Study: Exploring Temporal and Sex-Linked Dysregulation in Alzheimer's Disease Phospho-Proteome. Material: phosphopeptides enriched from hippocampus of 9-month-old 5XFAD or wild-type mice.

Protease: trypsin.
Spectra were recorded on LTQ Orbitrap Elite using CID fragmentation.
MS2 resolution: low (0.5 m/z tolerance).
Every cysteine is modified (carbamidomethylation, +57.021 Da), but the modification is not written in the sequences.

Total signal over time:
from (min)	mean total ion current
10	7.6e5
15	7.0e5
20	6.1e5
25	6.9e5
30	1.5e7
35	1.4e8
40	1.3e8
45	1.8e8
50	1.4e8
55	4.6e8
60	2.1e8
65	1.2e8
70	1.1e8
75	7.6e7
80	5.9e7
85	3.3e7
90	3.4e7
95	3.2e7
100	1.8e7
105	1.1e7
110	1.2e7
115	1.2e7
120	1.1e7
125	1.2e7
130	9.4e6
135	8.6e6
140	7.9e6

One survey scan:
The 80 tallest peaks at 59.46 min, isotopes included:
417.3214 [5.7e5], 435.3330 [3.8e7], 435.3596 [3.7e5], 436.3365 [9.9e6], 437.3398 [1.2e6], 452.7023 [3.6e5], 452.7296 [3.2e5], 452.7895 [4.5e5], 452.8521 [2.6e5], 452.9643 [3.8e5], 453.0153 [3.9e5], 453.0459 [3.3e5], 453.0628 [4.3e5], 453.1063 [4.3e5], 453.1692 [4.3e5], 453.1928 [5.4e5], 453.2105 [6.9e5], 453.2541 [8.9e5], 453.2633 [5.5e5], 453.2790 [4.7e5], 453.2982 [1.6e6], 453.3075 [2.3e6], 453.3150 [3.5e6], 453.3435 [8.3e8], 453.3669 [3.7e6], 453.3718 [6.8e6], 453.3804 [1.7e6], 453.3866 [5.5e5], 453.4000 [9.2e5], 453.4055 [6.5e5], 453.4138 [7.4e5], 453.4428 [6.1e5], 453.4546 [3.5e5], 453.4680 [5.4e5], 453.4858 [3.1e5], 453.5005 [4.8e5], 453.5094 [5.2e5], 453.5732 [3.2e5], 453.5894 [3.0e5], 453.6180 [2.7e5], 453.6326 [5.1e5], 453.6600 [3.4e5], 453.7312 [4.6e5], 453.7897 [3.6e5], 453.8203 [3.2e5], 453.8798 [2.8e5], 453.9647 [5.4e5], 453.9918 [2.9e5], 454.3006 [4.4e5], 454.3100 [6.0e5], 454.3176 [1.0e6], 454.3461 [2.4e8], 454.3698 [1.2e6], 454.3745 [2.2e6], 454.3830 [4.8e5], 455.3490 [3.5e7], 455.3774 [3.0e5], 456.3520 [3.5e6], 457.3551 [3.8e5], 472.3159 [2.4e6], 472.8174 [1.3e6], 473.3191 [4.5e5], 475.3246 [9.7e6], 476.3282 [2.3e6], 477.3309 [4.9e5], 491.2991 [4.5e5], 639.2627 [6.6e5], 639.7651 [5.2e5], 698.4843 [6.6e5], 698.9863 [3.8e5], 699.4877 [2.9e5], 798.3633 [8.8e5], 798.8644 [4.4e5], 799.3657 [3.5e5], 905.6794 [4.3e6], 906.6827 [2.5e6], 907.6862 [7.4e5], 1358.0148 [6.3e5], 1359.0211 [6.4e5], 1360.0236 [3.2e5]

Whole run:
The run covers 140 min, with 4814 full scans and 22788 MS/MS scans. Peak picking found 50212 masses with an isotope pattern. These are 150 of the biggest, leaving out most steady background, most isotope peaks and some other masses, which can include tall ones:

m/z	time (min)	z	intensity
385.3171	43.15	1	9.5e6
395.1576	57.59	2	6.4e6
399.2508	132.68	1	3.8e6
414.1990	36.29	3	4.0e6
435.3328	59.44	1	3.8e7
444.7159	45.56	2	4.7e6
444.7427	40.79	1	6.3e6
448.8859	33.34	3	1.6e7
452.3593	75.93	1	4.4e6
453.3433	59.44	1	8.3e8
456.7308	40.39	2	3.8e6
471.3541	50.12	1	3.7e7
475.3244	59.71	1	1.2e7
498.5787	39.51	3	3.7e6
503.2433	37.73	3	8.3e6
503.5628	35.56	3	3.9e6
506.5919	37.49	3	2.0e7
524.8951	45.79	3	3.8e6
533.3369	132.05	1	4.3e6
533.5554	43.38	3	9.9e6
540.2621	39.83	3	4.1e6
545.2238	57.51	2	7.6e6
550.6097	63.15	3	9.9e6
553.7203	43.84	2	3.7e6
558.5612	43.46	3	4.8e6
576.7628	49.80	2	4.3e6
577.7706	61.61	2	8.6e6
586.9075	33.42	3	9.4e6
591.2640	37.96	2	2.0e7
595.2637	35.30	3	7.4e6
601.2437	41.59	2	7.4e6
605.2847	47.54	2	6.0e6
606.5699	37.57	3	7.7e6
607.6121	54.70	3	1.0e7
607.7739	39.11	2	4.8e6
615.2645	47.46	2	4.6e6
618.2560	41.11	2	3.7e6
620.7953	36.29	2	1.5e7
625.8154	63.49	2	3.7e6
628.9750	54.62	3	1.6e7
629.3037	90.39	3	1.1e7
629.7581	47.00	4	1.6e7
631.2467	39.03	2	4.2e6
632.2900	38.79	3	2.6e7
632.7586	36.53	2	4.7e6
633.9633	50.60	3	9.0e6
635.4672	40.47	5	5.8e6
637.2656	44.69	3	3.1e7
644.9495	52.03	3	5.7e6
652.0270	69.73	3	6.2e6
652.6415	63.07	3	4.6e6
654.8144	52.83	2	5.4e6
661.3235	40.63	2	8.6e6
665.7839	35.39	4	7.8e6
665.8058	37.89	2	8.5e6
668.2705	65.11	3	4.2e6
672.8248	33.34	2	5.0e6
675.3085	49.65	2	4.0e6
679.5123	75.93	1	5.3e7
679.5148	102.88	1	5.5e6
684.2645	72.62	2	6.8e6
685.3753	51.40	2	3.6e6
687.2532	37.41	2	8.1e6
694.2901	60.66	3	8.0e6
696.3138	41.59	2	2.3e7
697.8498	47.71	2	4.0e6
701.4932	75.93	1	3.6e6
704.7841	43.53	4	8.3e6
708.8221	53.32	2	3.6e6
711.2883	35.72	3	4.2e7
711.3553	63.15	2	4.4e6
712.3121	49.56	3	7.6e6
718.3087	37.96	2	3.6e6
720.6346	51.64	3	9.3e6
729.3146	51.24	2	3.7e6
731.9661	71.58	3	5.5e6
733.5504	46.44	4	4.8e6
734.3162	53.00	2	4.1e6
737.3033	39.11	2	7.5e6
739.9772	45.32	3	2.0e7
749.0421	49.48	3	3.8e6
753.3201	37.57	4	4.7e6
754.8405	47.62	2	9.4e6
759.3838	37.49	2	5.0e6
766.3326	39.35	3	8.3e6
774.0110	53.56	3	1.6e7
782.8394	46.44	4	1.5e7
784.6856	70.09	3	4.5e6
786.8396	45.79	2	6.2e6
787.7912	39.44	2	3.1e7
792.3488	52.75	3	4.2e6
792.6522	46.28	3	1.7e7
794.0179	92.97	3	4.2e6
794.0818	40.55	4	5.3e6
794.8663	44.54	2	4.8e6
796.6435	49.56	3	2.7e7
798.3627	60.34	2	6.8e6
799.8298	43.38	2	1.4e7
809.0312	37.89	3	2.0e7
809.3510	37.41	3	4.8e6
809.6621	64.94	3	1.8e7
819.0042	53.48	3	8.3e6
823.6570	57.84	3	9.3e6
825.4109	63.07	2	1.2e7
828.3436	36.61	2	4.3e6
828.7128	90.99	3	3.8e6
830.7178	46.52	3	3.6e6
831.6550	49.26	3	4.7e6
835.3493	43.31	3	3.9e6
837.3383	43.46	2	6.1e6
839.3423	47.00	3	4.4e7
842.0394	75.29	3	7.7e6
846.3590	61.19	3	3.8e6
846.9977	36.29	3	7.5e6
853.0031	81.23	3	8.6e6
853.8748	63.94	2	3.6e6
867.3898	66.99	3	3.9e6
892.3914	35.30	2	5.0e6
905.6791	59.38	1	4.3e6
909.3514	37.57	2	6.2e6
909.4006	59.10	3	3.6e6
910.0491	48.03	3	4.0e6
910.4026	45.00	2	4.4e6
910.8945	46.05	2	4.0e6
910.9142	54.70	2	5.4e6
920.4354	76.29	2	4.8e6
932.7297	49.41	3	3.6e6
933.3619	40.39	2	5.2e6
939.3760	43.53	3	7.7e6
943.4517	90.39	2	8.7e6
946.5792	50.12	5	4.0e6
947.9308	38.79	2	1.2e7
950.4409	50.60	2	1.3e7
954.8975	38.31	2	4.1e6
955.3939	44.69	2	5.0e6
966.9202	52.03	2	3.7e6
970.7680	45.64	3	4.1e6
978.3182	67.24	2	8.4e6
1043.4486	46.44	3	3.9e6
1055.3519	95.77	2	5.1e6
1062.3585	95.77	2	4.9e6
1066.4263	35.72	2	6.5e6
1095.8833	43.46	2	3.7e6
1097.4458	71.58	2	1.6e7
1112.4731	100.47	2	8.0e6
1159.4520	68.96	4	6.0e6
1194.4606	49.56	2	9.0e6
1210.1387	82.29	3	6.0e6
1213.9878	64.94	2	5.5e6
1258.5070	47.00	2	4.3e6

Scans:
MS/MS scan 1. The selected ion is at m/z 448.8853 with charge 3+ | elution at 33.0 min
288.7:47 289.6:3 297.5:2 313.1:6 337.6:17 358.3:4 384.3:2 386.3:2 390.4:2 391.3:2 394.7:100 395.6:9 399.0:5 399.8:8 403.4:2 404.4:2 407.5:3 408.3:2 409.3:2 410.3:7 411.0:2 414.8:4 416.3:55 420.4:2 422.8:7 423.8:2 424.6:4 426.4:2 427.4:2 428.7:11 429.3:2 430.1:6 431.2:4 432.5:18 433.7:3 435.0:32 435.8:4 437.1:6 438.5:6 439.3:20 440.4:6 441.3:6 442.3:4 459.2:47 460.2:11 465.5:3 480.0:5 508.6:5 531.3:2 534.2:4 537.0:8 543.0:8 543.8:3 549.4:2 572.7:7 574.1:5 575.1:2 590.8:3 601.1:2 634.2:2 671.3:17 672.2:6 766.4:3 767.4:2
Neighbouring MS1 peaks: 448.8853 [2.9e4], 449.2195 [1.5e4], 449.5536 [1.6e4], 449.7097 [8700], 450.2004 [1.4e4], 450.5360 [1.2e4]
Call: RRPPS(+79.97)PDPNTK
Assignment confidence: 0.98
Annotated peaks:
ion	m/z
y(4)	459.2
y(6)	671.3
b(2)	313.1
b(3)	410.3
b(5)-H3PO4²⁺	288.7
b(7)-H3PO4²⁺	394.7
b(5)²⁺ or b(6)-H3PO4²⁺	337.6
p-H3PO4³⁺	416.3
y(4) iso1	460.2
y(6) iso1	672.2

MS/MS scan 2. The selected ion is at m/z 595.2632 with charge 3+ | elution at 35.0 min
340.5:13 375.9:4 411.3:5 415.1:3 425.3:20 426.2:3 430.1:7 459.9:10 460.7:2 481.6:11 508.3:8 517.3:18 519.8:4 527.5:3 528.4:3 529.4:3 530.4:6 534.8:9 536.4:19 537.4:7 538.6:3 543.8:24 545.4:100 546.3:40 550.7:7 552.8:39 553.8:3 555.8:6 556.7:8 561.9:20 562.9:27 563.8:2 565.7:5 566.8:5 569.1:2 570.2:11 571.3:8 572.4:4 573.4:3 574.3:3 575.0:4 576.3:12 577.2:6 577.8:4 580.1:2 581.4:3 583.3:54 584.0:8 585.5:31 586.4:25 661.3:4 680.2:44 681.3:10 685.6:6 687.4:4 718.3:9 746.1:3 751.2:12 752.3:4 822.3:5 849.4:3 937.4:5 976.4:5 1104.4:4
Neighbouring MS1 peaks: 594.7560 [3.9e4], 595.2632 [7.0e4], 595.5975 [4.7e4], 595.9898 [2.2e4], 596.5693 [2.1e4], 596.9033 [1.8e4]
Call: KEGDGSATTDAAPATS(+79.97)PK
Assignment confidence: 0.98
Annotated peaks:
ion	m/z
y(5)	583.3
y(6)	680.2
y(6)²⁺	340.5
y(7)	751.2
y(8)	822.3
y(9)	937.4
y(10)²⁺	519.8
y(11)²⁺	570.2
b(4)	430.1
b(8)	746.1
b(10)²⁺	481.6
b(11)²⁺	517.3
b(12)	1104.4
b(12)²⁺	552.8
b(15)²⁺	687.4
y(12)-H3PO4²⁺	556.7
b(11)-H2O²⁺	508.3
b(12)-H2O²⁺	543.8
a(8)	718.3
p-H3PO4³⁺	562.9
y(6) iso1	681.3
y(7) iso1	752.3

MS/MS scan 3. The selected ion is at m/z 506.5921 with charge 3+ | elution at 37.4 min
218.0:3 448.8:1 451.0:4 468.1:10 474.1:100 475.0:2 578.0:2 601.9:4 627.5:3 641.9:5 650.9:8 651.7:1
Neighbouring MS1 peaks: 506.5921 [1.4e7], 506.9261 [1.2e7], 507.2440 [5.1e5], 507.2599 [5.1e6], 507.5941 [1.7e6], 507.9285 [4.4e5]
Call: S(+79.97)PVEEVKPKPEAK
Assignment confidence: 0.90
Annotated peaks:
ion	m/z
y(11)²⁺	627.5
y(12)³⁺	451.0
b(11)²⁺	650.9
b(11)-H3PO4²⁺	601.9
b(11)-H2O²⁺	641.9
p-H3PO4³⁺	474.1

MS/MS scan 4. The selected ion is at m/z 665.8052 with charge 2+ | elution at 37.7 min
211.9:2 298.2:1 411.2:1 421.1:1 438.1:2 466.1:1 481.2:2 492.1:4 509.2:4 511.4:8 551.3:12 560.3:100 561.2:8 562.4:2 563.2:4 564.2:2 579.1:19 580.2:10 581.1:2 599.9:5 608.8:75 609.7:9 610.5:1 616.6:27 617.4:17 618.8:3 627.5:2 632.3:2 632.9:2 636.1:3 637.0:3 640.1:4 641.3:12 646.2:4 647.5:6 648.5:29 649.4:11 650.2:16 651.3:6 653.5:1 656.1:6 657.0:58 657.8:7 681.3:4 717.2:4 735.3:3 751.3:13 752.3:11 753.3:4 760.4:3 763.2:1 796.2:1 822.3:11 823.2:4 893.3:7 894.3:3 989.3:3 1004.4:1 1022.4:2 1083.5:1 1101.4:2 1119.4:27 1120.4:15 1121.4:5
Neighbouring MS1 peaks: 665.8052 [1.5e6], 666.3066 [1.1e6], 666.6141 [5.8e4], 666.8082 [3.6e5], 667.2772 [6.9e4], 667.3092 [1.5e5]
Call: NPPEAATAPAS(+79.97)PK
Assignment confidence: 0.99
Annotated peaks:
ion	m/z
y(5)	579.1
y(6)	650.2
y(7)	751.3
y(8)	822.3
y(9)	893.3
y(10)	1022.4
y(11)	1119.4
y(11)²⁺	560.3
y(12)²⁺	608.8
b(2)	211.9
b(4)	438.1
b(5)	509.2
b(7)	681.3
y(5)-H3PO4	481.2
y(6)-H2O	632.3
y(10)-H2O	1004.4
y(11)-H2O	1101.4
y(11)-H3PO4²⁺	511.4
y(11)-H2O²⁺	551.3
b(4)-NH3	421.1
b(5)-NH3	492.1
b(6)-NH3	563.2
b(8)-NH3	735.3
b(11)-H3PO4	989.3
p-H3PO4²⁺	616.6
p-H2O²⁺	657.0
b(6)-NH3 iso1	564.2
y(6) iso1	651.3
y(8) iso1	823.2
y(9) iso1	894.3
y(11) iso1	1120.4

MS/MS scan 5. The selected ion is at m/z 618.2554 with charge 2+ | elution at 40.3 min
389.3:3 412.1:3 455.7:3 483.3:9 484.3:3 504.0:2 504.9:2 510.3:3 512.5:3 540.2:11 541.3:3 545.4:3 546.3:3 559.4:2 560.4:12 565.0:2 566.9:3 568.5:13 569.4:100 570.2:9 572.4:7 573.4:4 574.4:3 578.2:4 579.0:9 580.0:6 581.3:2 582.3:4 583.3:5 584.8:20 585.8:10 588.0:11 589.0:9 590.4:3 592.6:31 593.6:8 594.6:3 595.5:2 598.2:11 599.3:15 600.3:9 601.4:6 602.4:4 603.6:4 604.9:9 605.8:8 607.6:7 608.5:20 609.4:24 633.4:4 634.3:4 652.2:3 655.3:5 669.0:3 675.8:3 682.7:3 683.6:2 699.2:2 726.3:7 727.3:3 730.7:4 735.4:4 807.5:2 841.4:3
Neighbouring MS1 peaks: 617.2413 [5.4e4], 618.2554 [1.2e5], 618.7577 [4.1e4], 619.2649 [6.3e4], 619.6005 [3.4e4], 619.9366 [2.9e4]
Call: GGLS(+79.97)DGEGPPGGR
Assignment confidence: 0.99
Annotated peaks:
ion	m/z
y(5)	483.3
y(6)	540.2
y(8)	726.3
y(9)	841.4
b(5)	510.3
b(5)-H3PO4	412.1
b(7)-H3PO4	598.2
b(8)-H3PO4	655.3
p-H3PO4²⁺	569.4
p-H2O²⁺	609.4
y(5) iso1	484.3
y(6) iso1	541.3
y(8) iso1	727.3

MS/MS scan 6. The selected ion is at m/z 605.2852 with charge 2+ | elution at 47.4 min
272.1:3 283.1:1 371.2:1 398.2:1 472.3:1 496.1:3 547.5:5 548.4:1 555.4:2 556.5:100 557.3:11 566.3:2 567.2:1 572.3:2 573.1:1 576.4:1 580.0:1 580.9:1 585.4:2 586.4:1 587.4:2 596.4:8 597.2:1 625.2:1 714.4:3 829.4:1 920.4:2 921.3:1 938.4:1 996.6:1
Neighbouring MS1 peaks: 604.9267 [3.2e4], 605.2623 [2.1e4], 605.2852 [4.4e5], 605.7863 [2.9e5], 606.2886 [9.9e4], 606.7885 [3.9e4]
Call: RGS(+79.97)DELTVPR
Assignment confidence: 0.99
Annotated peaks:
ion	m/z
y(2)	272.1
y(4)	472.3
y(6)	714.4
b(4)	496.1
b(5)	625.2
b(8)	938.4
b(3)-H3PO4	283.1
b(4)-H3PO4	398.2
b(8)-H2O	920.4
p-H3PO4²⁺	556.5
p-H2O²⁺	596.4

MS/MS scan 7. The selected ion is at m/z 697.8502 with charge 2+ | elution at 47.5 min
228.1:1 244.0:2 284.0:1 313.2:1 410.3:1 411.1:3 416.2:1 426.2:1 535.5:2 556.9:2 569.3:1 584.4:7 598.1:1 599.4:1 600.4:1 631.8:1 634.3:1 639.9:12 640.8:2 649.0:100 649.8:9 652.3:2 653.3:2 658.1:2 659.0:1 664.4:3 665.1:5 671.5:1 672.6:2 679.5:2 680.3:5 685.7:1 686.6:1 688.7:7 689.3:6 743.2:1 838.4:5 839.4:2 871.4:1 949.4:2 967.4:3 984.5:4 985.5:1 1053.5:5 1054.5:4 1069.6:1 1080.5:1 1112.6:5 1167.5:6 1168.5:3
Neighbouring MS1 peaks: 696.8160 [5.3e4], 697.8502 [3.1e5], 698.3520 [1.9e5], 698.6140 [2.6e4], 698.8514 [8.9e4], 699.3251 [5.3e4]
Call: VQSLEGEKLS(+79.97)PK
Assignment confidence: 0.99
Annotated peaks:
ion	m/z
y(2)	244.0
y(5)	652.3
y(7)	838.4
y(10)	1167.5
y(10)²⁺	584.4
b(8)	871.4
b(9)	984.5
y(3)-H3PO4	313.2
y(10)-H3PO4	1069.6
b(10)-H3PO4	1053.5
p-H3PO4²⁺	649.0
y(7) iso1	839.4
b(9) iso1	985.5
b(10)-H3PO4 iso1	1054.5
y(10) iso1	1168.5

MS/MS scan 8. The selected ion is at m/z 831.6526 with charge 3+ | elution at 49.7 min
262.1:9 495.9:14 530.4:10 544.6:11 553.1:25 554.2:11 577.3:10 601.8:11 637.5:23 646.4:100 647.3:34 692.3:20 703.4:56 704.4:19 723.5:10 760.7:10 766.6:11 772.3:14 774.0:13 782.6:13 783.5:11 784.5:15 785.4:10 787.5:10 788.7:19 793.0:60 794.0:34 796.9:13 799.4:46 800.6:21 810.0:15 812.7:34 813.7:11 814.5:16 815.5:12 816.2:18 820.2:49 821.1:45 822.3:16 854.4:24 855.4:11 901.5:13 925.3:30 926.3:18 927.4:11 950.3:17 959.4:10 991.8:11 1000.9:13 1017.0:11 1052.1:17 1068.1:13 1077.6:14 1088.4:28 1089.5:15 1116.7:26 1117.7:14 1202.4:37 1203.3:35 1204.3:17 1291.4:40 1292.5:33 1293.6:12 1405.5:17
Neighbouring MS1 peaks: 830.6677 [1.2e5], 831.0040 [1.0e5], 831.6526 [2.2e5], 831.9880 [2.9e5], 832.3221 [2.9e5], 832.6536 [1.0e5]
Call: RAS(+79.97)VCAEAYNPDEEEDDAESR
Assignment confidence: 0.99
Annotated peaks:
ion	m/z
y(2)	262.1
y(5)	577.3
y(6)	692.3
y(8)	950.3
y(11)	1291.4
y(11)²⁺	646.4
y(12)	1405.5
y(12)²⁺	703.4
y(14)²⁺	820.2
b(7)	854.4
b(8)	925.3
b(9)	1088.4
b(10)	1202.4
b(13)²⁺	772.3
b(15)²⁺	901.5
b(18)²⁺	1052.1
b(19)²⁺	1116.7
b(9)-H3PO4²⁺	495.9
b(13)-H3PO4²⁺	723.5
b(10)²⁺ or b(11)-H3PO4²⁺	601.8
p-H3PO4³⁺	799.4
b(7) iso1	855.4
b(8) iso1	926.3
b(9) iso1	1089.5
b(10) iso1	1203.3
y(11) iso1	1292.5

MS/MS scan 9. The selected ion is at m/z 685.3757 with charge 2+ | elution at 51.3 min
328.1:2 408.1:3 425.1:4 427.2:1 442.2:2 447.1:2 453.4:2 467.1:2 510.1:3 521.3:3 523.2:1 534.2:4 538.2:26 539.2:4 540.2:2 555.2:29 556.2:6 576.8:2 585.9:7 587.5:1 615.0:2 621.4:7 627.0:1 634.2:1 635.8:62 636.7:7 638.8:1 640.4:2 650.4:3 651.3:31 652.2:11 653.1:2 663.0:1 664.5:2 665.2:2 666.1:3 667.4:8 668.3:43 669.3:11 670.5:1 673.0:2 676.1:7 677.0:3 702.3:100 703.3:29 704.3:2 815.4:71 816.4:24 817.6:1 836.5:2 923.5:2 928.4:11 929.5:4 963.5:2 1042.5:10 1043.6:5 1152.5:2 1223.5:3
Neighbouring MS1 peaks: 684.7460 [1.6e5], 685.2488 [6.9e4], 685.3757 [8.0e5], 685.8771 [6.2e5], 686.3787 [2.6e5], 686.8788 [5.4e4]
Call: GAAQNIIPASTGAAK
Assignment confidence: 0.99
Annotated peaks:
ion	m/z
y(6)	534.2
y(8)	702.3
y(9)	815.4
y(9)²⁺	408.1
y(10)	928.4
y(11)	1042.5
y(12)²⁺	585.9
y(13)²⁺	621.4
b(5)	442.2
b(6)	555.2
b(7)	668.3
b(13)	1152.5
b(5)-NH3	425.1
b(6)-NH3	538.2
b(7)-H2O	650.4
b(7)-NH3	651.3
b(6)-NH3 iso1	539.2
b(6) iso1	556.2
b(7)-NH3 iso1	652.2
b(7) iso1	669.3
y(8) iso1	703.3
y(9) iso1	816.4
y(10) iso1	929.5
y(11) iso1	1043.6

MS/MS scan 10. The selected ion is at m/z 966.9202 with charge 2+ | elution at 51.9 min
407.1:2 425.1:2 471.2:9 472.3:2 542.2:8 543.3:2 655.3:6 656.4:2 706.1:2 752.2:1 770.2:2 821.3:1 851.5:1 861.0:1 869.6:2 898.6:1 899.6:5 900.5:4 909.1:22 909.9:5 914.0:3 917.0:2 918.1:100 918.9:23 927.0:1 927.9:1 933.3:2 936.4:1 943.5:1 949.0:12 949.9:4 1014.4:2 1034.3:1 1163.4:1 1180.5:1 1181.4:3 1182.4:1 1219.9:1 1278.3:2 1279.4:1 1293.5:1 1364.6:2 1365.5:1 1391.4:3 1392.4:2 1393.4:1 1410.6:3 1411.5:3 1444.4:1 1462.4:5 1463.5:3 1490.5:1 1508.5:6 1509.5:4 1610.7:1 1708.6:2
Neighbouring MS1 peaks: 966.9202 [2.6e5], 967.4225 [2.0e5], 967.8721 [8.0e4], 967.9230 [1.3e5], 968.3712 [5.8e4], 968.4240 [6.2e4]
Call: HSSLPTES(+79.97)DEDIAPAQR
Assignment confidence: 0.95
Annotated peaks:
ion	m/z
y(4)	471.2
y(5)	542.2
y(6)	655.3
y(9)	1014.4
y(10)	1181.4
y(13)	1508.5
b(4)	425.1
b(9)	1034.3
b(11)	1278.3
b(12)	1391.4
b(13)	1462.4
y(13)-H3PO4	1410.6
y(15)-H3PO4	1610.7
b(8)-H3PO4	821.3
b(9)-H3PO4	936.4
b(12)-H3PO4	1293.5
b(13)-H3PO4	1364.6
p-H3PO4²⁺	918.1
y(4) iso1	472.3
y(5) iso1	543.3
y(6) iso1	656.4
y(10) iso1	1182.4
b(11) iso1	1279.4
b(13)-H3PO4 iso1	1365.5
b(12) iso1	1392.4
b(13) iso1	1463.5
y(13) iso1	1509.5

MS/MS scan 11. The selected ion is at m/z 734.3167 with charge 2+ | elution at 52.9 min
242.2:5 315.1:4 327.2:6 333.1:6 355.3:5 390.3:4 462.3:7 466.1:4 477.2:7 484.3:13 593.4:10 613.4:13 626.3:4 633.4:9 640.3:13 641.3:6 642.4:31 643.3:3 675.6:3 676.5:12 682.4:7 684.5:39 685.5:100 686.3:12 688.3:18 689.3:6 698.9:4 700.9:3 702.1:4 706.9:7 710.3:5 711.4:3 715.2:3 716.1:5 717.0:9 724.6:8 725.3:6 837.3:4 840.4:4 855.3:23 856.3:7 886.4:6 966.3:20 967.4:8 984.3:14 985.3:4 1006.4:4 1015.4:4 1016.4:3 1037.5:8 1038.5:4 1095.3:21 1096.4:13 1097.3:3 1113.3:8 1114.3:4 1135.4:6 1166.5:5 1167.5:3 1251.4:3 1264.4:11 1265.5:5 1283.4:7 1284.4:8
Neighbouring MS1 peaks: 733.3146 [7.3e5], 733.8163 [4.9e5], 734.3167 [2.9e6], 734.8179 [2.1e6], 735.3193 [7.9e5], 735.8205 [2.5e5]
Call: ALGLEES(+79.97)PEEEGK
Assignment confidence: 0.99
Annotated peaks:
ion	m/z
y(3)	333.1
y(4)	462.3
y(6)	688.3
y(7)	855.3
y(8)	984.3
y(9)	1113.3
y(11)²⁺	642.4
y(12)²⁺	698.9
b(3)	242.2
b(4)	355.3
b(5)	484.3
b(6)	613.4
b(9)	1006.4
b(10)	1135.4
b(11)	1264.4
y(3)-H2O	315.1
y(7)-H2O	837.3
y(8)-H3PO4	886.4
y(8)-H2O	966.3
y(9)-H3PO4	1015.4
y(9)-H2O	1095.3
y(11)-H3PO4²⁺	593.4
y(11)-H2O²⁺	633.4
b(7)-H3PO4	682.4
b(10)-H3PO4	1037.5
b(11)-H3PO4	1166.5
a(4)	327.2
p-H3PO4²⁺	685.5
p-H2O²⁺	725.3
y(6) iso1	689.3
y(7) iso1	856.3
y(8)-H2O iso1	967.4
y(8) iso1	985.3
y(9)-H3PO4 iso1	1016.4
b(10)-H3PO4 iso1	1038.5
y(9) iso1	1114.3
b(11)-H3PO4 iso1	1167.5

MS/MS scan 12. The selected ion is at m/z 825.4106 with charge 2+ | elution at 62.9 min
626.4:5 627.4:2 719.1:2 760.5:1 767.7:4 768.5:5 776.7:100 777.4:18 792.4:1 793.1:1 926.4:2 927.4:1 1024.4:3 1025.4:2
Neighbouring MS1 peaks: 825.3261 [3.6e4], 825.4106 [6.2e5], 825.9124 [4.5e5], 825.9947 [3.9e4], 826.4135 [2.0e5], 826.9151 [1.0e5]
Call: DIIRQPS(+79.97)EEEIIK
Assignment confidence: 0.90
Annotated peaks:
ion	m/z
y(8)	1024.4
b(5)	626.4
y(8)-H3PO4	926.4
b(7)-H3PO4	792.4
p-H3PO4²⁺	776.7
b(5) iso1	627.4
y(8) iso1	1025.4

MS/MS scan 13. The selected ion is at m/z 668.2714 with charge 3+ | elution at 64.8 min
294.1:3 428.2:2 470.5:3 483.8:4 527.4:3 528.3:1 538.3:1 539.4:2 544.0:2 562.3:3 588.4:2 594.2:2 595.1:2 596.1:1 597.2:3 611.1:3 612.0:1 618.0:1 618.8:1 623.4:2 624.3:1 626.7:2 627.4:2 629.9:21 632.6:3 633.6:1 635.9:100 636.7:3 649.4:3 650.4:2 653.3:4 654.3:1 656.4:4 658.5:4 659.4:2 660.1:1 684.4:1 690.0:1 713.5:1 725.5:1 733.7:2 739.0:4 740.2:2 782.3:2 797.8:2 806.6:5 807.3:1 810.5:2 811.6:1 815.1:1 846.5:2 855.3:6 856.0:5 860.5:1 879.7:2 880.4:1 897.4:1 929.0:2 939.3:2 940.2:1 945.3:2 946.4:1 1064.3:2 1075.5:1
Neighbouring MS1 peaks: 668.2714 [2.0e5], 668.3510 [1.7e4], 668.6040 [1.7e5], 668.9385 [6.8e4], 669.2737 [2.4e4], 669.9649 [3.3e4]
Call: IYHLPDAES(+79.97)DEDEDFK
Assignment confidence: 0.99
Annotated peaks:
ion	m/z
y(2)	294.1
y(5)	653.3
y(9)²⁺	597.2
y(10)²⁺	632.6
y(15)²⁺	945.3
b(4)	527.4
b(8)	939.3
b(8)²⁺	470.5
b(10)²⁺	611.1
y(8)-H3PO4²⁺	483.8
b(10)-H3PO4²⁺	562.3
b(11)-H3PO4²⁺	626.7
b(14)-H3PO4²⁺	806.6
p-H3PO4³⁺	635.9
b(4) iso1	528.3
y(5) iso1	654.3
b(8) iso1	940.2

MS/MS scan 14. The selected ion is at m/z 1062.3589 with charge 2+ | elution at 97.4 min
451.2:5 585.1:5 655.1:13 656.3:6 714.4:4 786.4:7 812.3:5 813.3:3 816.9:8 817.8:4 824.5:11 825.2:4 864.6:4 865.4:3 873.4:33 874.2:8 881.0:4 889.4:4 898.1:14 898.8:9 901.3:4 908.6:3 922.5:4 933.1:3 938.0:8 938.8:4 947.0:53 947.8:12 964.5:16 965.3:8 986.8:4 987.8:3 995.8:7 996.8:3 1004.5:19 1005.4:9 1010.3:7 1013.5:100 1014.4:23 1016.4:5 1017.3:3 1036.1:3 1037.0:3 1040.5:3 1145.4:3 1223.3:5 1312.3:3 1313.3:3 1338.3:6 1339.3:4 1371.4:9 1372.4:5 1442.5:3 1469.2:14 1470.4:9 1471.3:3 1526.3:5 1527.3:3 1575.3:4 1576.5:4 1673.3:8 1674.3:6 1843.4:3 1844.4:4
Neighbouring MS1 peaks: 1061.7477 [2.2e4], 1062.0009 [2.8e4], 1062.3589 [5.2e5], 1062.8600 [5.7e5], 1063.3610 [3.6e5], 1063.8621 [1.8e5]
Call: KEES(+79.97)EES(+79.97)EDDMGFGLFD
Assignment confidence: 0.99
Annotated peaks:
ion	m/z
y(4)	451.2
y(6)	655.1
y(7)	786.4
y(8)	901.3
y(9)	1016.4
y(10)	1145.4
y(11)	1312.3
b(6)	812.3
b(9)	1223.3
b(10)	1338.3
b(11)	1469.2
b(12)	1526.3
b(13)	1673.3
b(15)	1843.4
b(5)-H3PO4	585.1
b(7)-H3PO4	881.0
b(8)-H3PO4	1010.3
b(11)-H3PO4	1371.4
b(13)-H3PO4	1575.3
b(14)-H3PO4²⁺	816.9
b(15)-H3PO4²⁺	873.4
b(16)-H3PO4²⁺	947.0
p-H3PO4²⁺	1013.5
y(6) iso1	656.3
b(6) iso1	813.3
y(9) iso1	1017.3
b(10) iso1	1339.3
b(11)-H3PO4 iso1	1372.4
b(11) iso1	1470.4
b(12) iso1	1527.3
b(13)-H3PO4 iso1	1576.5
b(13) iso1	1674.3
b(15) iso1	1844.4

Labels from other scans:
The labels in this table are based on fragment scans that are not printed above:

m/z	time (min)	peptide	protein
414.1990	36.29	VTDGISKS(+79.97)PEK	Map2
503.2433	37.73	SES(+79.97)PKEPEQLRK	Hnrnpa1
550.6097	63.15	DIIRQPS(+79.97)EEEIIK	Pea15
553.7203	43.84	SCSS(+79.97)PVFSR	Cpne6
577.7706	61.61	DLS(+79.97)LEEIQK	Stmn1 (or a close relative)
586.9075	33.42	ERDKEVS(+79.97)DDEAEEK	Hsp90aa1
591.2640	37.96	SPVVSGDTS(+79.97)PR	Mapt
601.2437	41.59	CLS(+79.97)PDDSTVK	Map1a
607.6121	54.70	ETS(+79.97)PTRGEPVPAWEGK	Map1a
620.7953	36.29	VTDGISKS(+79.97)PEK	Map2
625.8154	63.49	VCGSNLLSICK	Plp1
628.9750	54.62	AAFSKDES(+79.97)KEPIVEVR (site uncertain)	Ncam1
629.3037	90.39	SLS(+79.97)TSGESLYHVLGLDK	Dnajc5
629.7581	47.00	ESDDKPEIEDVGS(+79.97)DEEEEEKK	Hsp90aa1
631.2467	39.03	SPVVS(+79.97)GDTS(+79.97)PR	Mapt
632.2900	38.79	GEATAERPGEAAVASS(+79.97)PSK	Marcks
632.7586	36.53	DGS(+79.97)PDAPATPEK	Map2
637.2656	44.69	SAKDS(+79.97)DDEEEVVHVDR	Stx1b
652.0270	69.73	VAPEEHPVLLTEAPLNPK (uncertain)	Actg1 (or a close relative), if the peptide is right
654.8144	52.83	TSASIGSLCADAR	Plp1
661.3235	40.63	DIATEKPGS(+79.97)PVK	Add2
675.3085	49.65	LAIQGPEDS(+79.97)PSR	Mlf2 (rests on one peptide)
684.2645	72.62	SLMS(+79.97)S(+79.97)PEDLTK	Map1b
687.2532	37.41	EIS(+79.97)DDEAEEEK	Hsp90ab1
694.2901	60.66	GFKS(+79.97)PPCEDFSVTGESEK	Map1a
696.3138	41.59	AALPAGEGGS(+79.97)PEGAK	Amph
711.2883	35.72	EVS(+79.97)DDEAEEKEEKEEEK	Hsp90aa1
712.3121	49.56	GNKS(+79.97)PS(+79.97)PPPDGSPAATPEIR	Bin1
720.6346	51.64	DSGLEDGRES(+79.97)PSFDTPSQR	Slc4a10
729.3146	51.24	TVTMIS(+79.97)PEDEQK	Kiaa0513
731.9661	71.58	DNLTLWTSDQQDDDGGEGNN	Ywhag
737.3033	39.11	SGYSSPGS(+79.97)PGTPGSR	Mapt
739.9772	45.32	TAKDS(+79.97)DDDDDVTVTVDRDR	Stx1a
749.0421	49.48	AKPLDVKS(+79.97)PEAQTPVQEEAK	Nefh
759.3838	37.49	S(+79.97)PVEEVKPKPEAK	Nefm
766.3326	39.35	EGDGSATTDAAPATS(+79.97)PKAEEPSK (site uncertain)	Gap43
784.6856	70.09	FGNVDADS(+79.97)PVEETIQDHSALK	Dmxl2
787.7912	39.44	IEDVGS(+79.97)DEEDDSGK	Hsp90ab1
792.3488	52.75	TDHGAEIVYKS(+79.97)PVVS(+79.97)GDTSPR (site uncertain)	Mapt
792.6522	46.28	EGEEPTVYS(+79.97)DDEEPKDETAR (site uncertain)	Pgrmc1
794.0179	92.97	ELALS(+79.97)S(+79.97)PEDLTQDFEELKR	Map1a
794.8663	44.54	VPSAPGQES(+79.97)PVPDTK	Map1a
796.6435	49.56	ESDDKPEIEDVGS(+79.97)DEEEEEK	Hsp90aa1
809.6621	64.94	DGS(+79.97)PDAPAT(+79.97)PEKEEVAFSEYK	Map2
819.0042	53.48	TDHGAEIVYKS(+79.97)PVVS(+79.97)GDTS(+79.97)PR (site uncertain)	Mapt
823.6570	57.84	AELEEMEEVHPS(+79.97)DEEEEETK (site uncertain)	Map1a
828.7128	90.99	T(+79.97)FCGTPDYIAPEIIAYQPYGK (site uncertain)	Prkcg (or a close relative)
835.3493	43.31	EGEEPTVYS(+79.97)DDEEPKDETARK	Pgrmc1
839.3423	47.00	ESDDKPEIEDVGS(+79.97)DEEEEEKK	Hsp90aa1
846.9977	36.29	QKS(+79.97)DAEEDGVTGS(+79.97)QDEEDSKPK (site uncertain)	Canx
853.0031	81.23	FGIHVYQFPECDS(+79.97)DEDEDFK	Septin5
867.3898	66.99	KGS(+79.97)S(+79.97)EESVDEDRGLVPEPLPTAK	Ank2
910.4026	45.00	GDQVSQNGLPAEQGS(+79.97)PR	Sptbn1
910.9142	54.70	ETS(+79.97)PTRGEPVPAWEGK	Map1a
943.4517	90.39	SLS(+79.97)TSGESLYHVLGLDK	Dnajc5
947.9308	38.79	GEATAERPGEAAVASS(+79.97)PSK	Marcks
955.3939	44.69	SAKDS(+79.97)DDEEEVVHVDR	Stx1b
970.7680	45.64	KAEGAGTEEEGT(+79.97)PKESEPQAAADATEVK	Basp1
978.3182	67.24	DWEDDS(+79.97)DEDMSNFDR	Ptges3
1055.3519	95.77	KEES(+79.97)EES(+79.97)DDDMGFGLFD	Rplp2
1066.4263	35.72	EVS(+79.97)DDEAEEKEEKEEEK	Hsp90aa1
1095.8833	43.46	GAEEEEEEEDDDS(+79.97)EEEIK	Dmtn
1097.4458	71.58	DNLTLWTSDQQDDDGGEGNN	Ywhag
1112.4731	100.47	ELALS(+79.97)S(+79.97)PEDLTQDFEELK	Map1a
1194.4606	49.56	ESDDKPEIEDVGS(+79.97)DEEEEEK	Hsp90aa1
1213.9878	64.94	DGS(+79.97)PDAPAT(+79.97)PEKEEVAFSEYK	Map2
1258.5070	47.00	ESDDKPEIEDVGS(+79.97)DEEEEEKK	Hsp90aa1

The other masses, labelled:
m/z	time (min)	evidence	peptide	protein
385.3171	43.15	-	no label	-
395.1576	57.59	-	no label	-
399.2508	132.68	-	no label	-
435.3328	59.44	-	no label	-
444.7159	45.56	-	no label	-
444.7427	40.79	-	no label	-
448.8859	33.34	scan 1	RRPPS(+79.97)PDPNTK	Sptbn1
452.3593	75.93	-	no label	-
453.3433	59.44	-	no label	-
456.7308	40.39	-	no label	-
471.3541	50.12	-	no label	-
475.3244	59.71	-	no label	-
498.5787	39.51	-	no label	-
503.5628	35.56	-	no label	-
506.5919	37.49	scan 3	S(+79.97)PVEEVKPKPEAK	Nefm
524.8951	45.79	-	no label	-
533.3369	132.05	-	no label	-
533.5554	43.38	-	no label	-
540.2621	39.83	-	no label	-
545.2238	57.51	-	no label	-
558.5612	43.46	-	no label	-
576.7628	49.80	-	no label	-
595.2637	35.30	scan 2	KEGDGSATTDAAPATS(+79.97)PK	Gap43
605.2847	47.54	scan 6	RGS(+79.97)DELTVPR	Srcin1
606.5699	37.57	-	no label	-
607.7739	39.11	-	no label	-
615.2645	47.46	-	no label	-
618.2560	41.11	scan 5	GGLS(+79.97)DGEGPPGGR	Sv2a
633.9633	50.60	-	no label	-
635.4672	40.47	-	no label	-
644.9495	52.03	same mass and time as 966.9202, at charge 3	HSSLPTES(+79.97)DEDIAPAQR	Ap3d1
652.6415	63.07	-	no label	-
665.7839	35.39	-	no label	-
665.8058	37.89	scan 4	NPPEAATAPAS(+79.97)PK	Ncam1
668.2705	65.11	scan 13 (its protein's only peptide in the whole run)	IYHLPDAES(+79.97)DEDEDFK	Septin2 (rests on one peptide)
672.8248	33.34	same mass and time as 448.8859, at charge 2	RRPPS(+79.97)PDPNTK	Sptbn1
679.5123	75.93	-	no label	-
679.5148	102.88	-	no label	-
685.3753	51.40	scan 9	GAAQNIIPASTGAAK	Gapdh
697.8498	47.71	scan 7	VQSLEGEKLS(+79.97)PK	Map1b
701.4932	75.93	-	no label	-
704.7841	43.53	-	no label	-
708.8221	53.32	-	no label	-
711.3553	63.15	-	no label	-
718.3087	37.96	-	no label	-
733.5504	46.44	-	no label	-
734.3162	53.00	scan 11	ALGLEES(+79.97)PEEEGK	Map1a
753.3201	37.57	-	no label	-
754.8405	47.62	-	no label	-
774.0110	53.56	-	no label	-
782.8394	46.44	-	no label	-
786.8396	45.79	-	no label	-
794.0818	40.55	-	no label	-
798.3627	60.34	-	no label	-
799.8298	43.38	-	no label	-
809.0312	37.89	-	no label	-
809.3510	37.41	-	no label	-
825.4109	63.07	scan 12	DIIRQPS(+79.97)EEEIIK	Pea15
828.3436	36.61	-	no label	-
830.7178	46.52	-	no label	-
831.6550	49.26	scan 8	RAS(+79.97)VCAEAYNPDEEEDDAESR	Prkar2b
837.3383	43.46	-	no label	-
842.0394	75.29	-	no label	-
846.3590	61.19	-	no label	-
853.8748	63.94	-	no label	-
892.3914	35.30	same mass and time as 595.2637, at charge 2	KEGDGSATTDAAPATS(+79.97)PK	Gap43
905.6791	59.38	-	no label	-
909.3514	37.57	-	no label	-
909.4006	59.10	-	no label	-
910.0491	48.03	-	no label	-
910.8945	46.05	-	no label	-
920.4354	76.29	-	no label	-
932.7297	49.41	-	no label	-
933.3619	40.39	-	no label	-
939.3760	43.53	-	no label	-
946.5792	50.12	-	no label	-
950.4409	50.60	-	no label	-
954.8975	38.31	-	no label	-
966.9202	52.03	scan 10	HSSLPTES(+79.97)DEDIAPAQR	Ap3d1
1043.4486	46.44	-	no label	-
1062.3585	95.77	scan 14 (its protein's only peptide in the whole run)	KEES(+79.97)EES(+79.97)EDDMGFGLFD	Rplp1 (rests on one peptide)
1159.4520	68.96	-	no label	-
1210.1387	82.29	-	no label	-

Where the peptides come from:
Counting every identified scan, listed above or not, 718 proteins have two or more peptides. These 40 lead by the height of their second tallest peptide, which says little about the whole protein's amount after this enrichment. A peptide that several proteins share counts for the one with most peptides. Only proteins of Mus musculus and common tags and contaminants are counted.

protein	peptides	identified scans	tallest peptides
Heat shock protein HSP 90-alpha (Hsp90aa1, P07901)	13	32	4.4e7 4.2e7 2.7e7
Microtubule-associated protein 2 (Map2, P20357)	27	60	1.8e7 1.5e7 4.7e6
Microtubule-associated protein 1A (Map1a, Q9QYR6)	39	141	1.0e7 9.3e6 8.0e6
Neural cell adhesion molecule 1 (Ncam1, P13595)	11	18	1.6e7 8.5e6 8.2e6
Microtubule-associated protein tau (Mapt, P10637)	15	36	2.0e7 8.3e6 7.5e6
Heat shock protein HSP 90-beta (Hsp90ab1, P11499)	23	45	3.1e7 8.1e6 1.3e6
Calnexin (Canx, P35564)	3	12	9.3e6 7.5e6 1.6e5
Neuromodulin (Gap43, P06837)	11	25	8.3e6 7.4e6 2.8e6
Actin, cytoplasmic 2 (Actg1, P63260)	18	37	6.2e6 6.1e6 3.4e6
Spectrin beta chain, non-erythrocytic 1 (Sptbn1, Q62261)	28	39	1.6e7 4.4e6 1.9e5
Microtubule-associated protein 1B (Map1b, P14873)	50	135	6.8e6 4.0e6 3.5e6
Membrane-associated progesterone receptor component 1 (Pgrmc1, O55022)	3	6	1.7e7 3.9e6 0
Protein kinase C gamma type (Prkcg, P63318)	8	27	4.0e6 3.8e6 4.1e5
Myelin proteolipid protein (Plp1, P60202)	6	10	5.4e6 3.7e6 2.6e6
Glyceraldehyde-3-phosphate dehydrogenase (Gapdh, P16858)	8	14	3.6e6 3.3e6 6.3e5
Neurofilament medium polypeptide (Nefm, P08553)	20	42	2.0e7 3.0e6 2.5e6
AP-3 complex subunit delta-1 (Ap3d1, O54774)	3	11	3.7e6 3.0e6 0
SRC kinase signaling inhibitor 1 (Srcin1, Q9QWI6)	8	11	6.0e6 2.9e6 1.2e6
Synaptic vesicle glycoprotein 2A (Sv2a, Q9JIS5)	4	13	3.7e6 2.8e6 1.1e6
Stathmin (Stmn1, P54227)	6	10	8.6e6 2.8e6 3.4e5
Brain acid soluble protein 1 (Basp1, Q91XV3)	14	45	4.1e6 2.4e6 1.7e6
Alpha-adducin (Add1, Q9QYC0)	12	24	2.4e6 2.4e6 1.7e6
Tubulin beta-4B chain (Tubb4b, P68372)	17	36	3.2e6 2.3e6 1.2e6
Tubulin alpha-1A chain (Tuba1a, P68369) (or a close relative)	17	30	2.8e6 2.3e6 2.2e6
Syntaxin-1A (Stx1a, O35526)	5	17	2.0e7 2.3e6 1.7e6
SH3-containing GRB2-like protein 3-interacting protein 1 (Sgip1, Q8VD37)	11	24	3.7e6 2.0e6 2.6e5
Beta-adducin (Add2, Q9QYB8)	13	39	8.6e6 1.9e6 1.7e6
Dematin (Dmtn, Q9WV69)	5	13	3.7e6 1.8e6 1.1e6
Neurofilament heavy polypeptide (Nefh, P19246)	34	63	3.8e6 1.7e6 1.6e6
Myristoylated alanine-rich C-kinase substrate (Marcks, P26645)	11	32	2.6e7 1.7e6 1.5e6
Myelin basic protein (Mbp, P04370)	6	15	1.9e6 1.7e6 1.4e6
Neurofilament light polypeptide (Nefl, P08551)	10	18	1.1e7 1.6e6 1.1e6
Hepatoma-derived growth factor (Hdgf, P51859)	5	8	2.6e6 1.6e6 4.3e5
Paralemmin-1 (Palm, Q9Z0P4)	7	24	3.1e6 1.5e6 1.4e6
Ankyrin-2 (Ank2, Q8C8R3)	35	73	3.9e6 1.4e6 1.1e6
Alpha-enolase (Eno1, P17182)	14	21	2.0e6 1.4e6 9.0e5
Serine/threonine-protein kinase B-raf (Braf, P28028)	6	8	1.5e6 1.4e6 4.7e5
Calcium-transporting ATPase (Atp2b3, A2ALL9)	3	4	1.6e6 1.4e6 5.5e4
Dihydropyrimidinase-related protein 2 (Dpysl2, O08553)	18	30	6.5e6 1.3e6 1.1e6
Protein kinase C epsilon type (Prkce, P16054)	11	20	1.5e6 1.3e6 1.1e6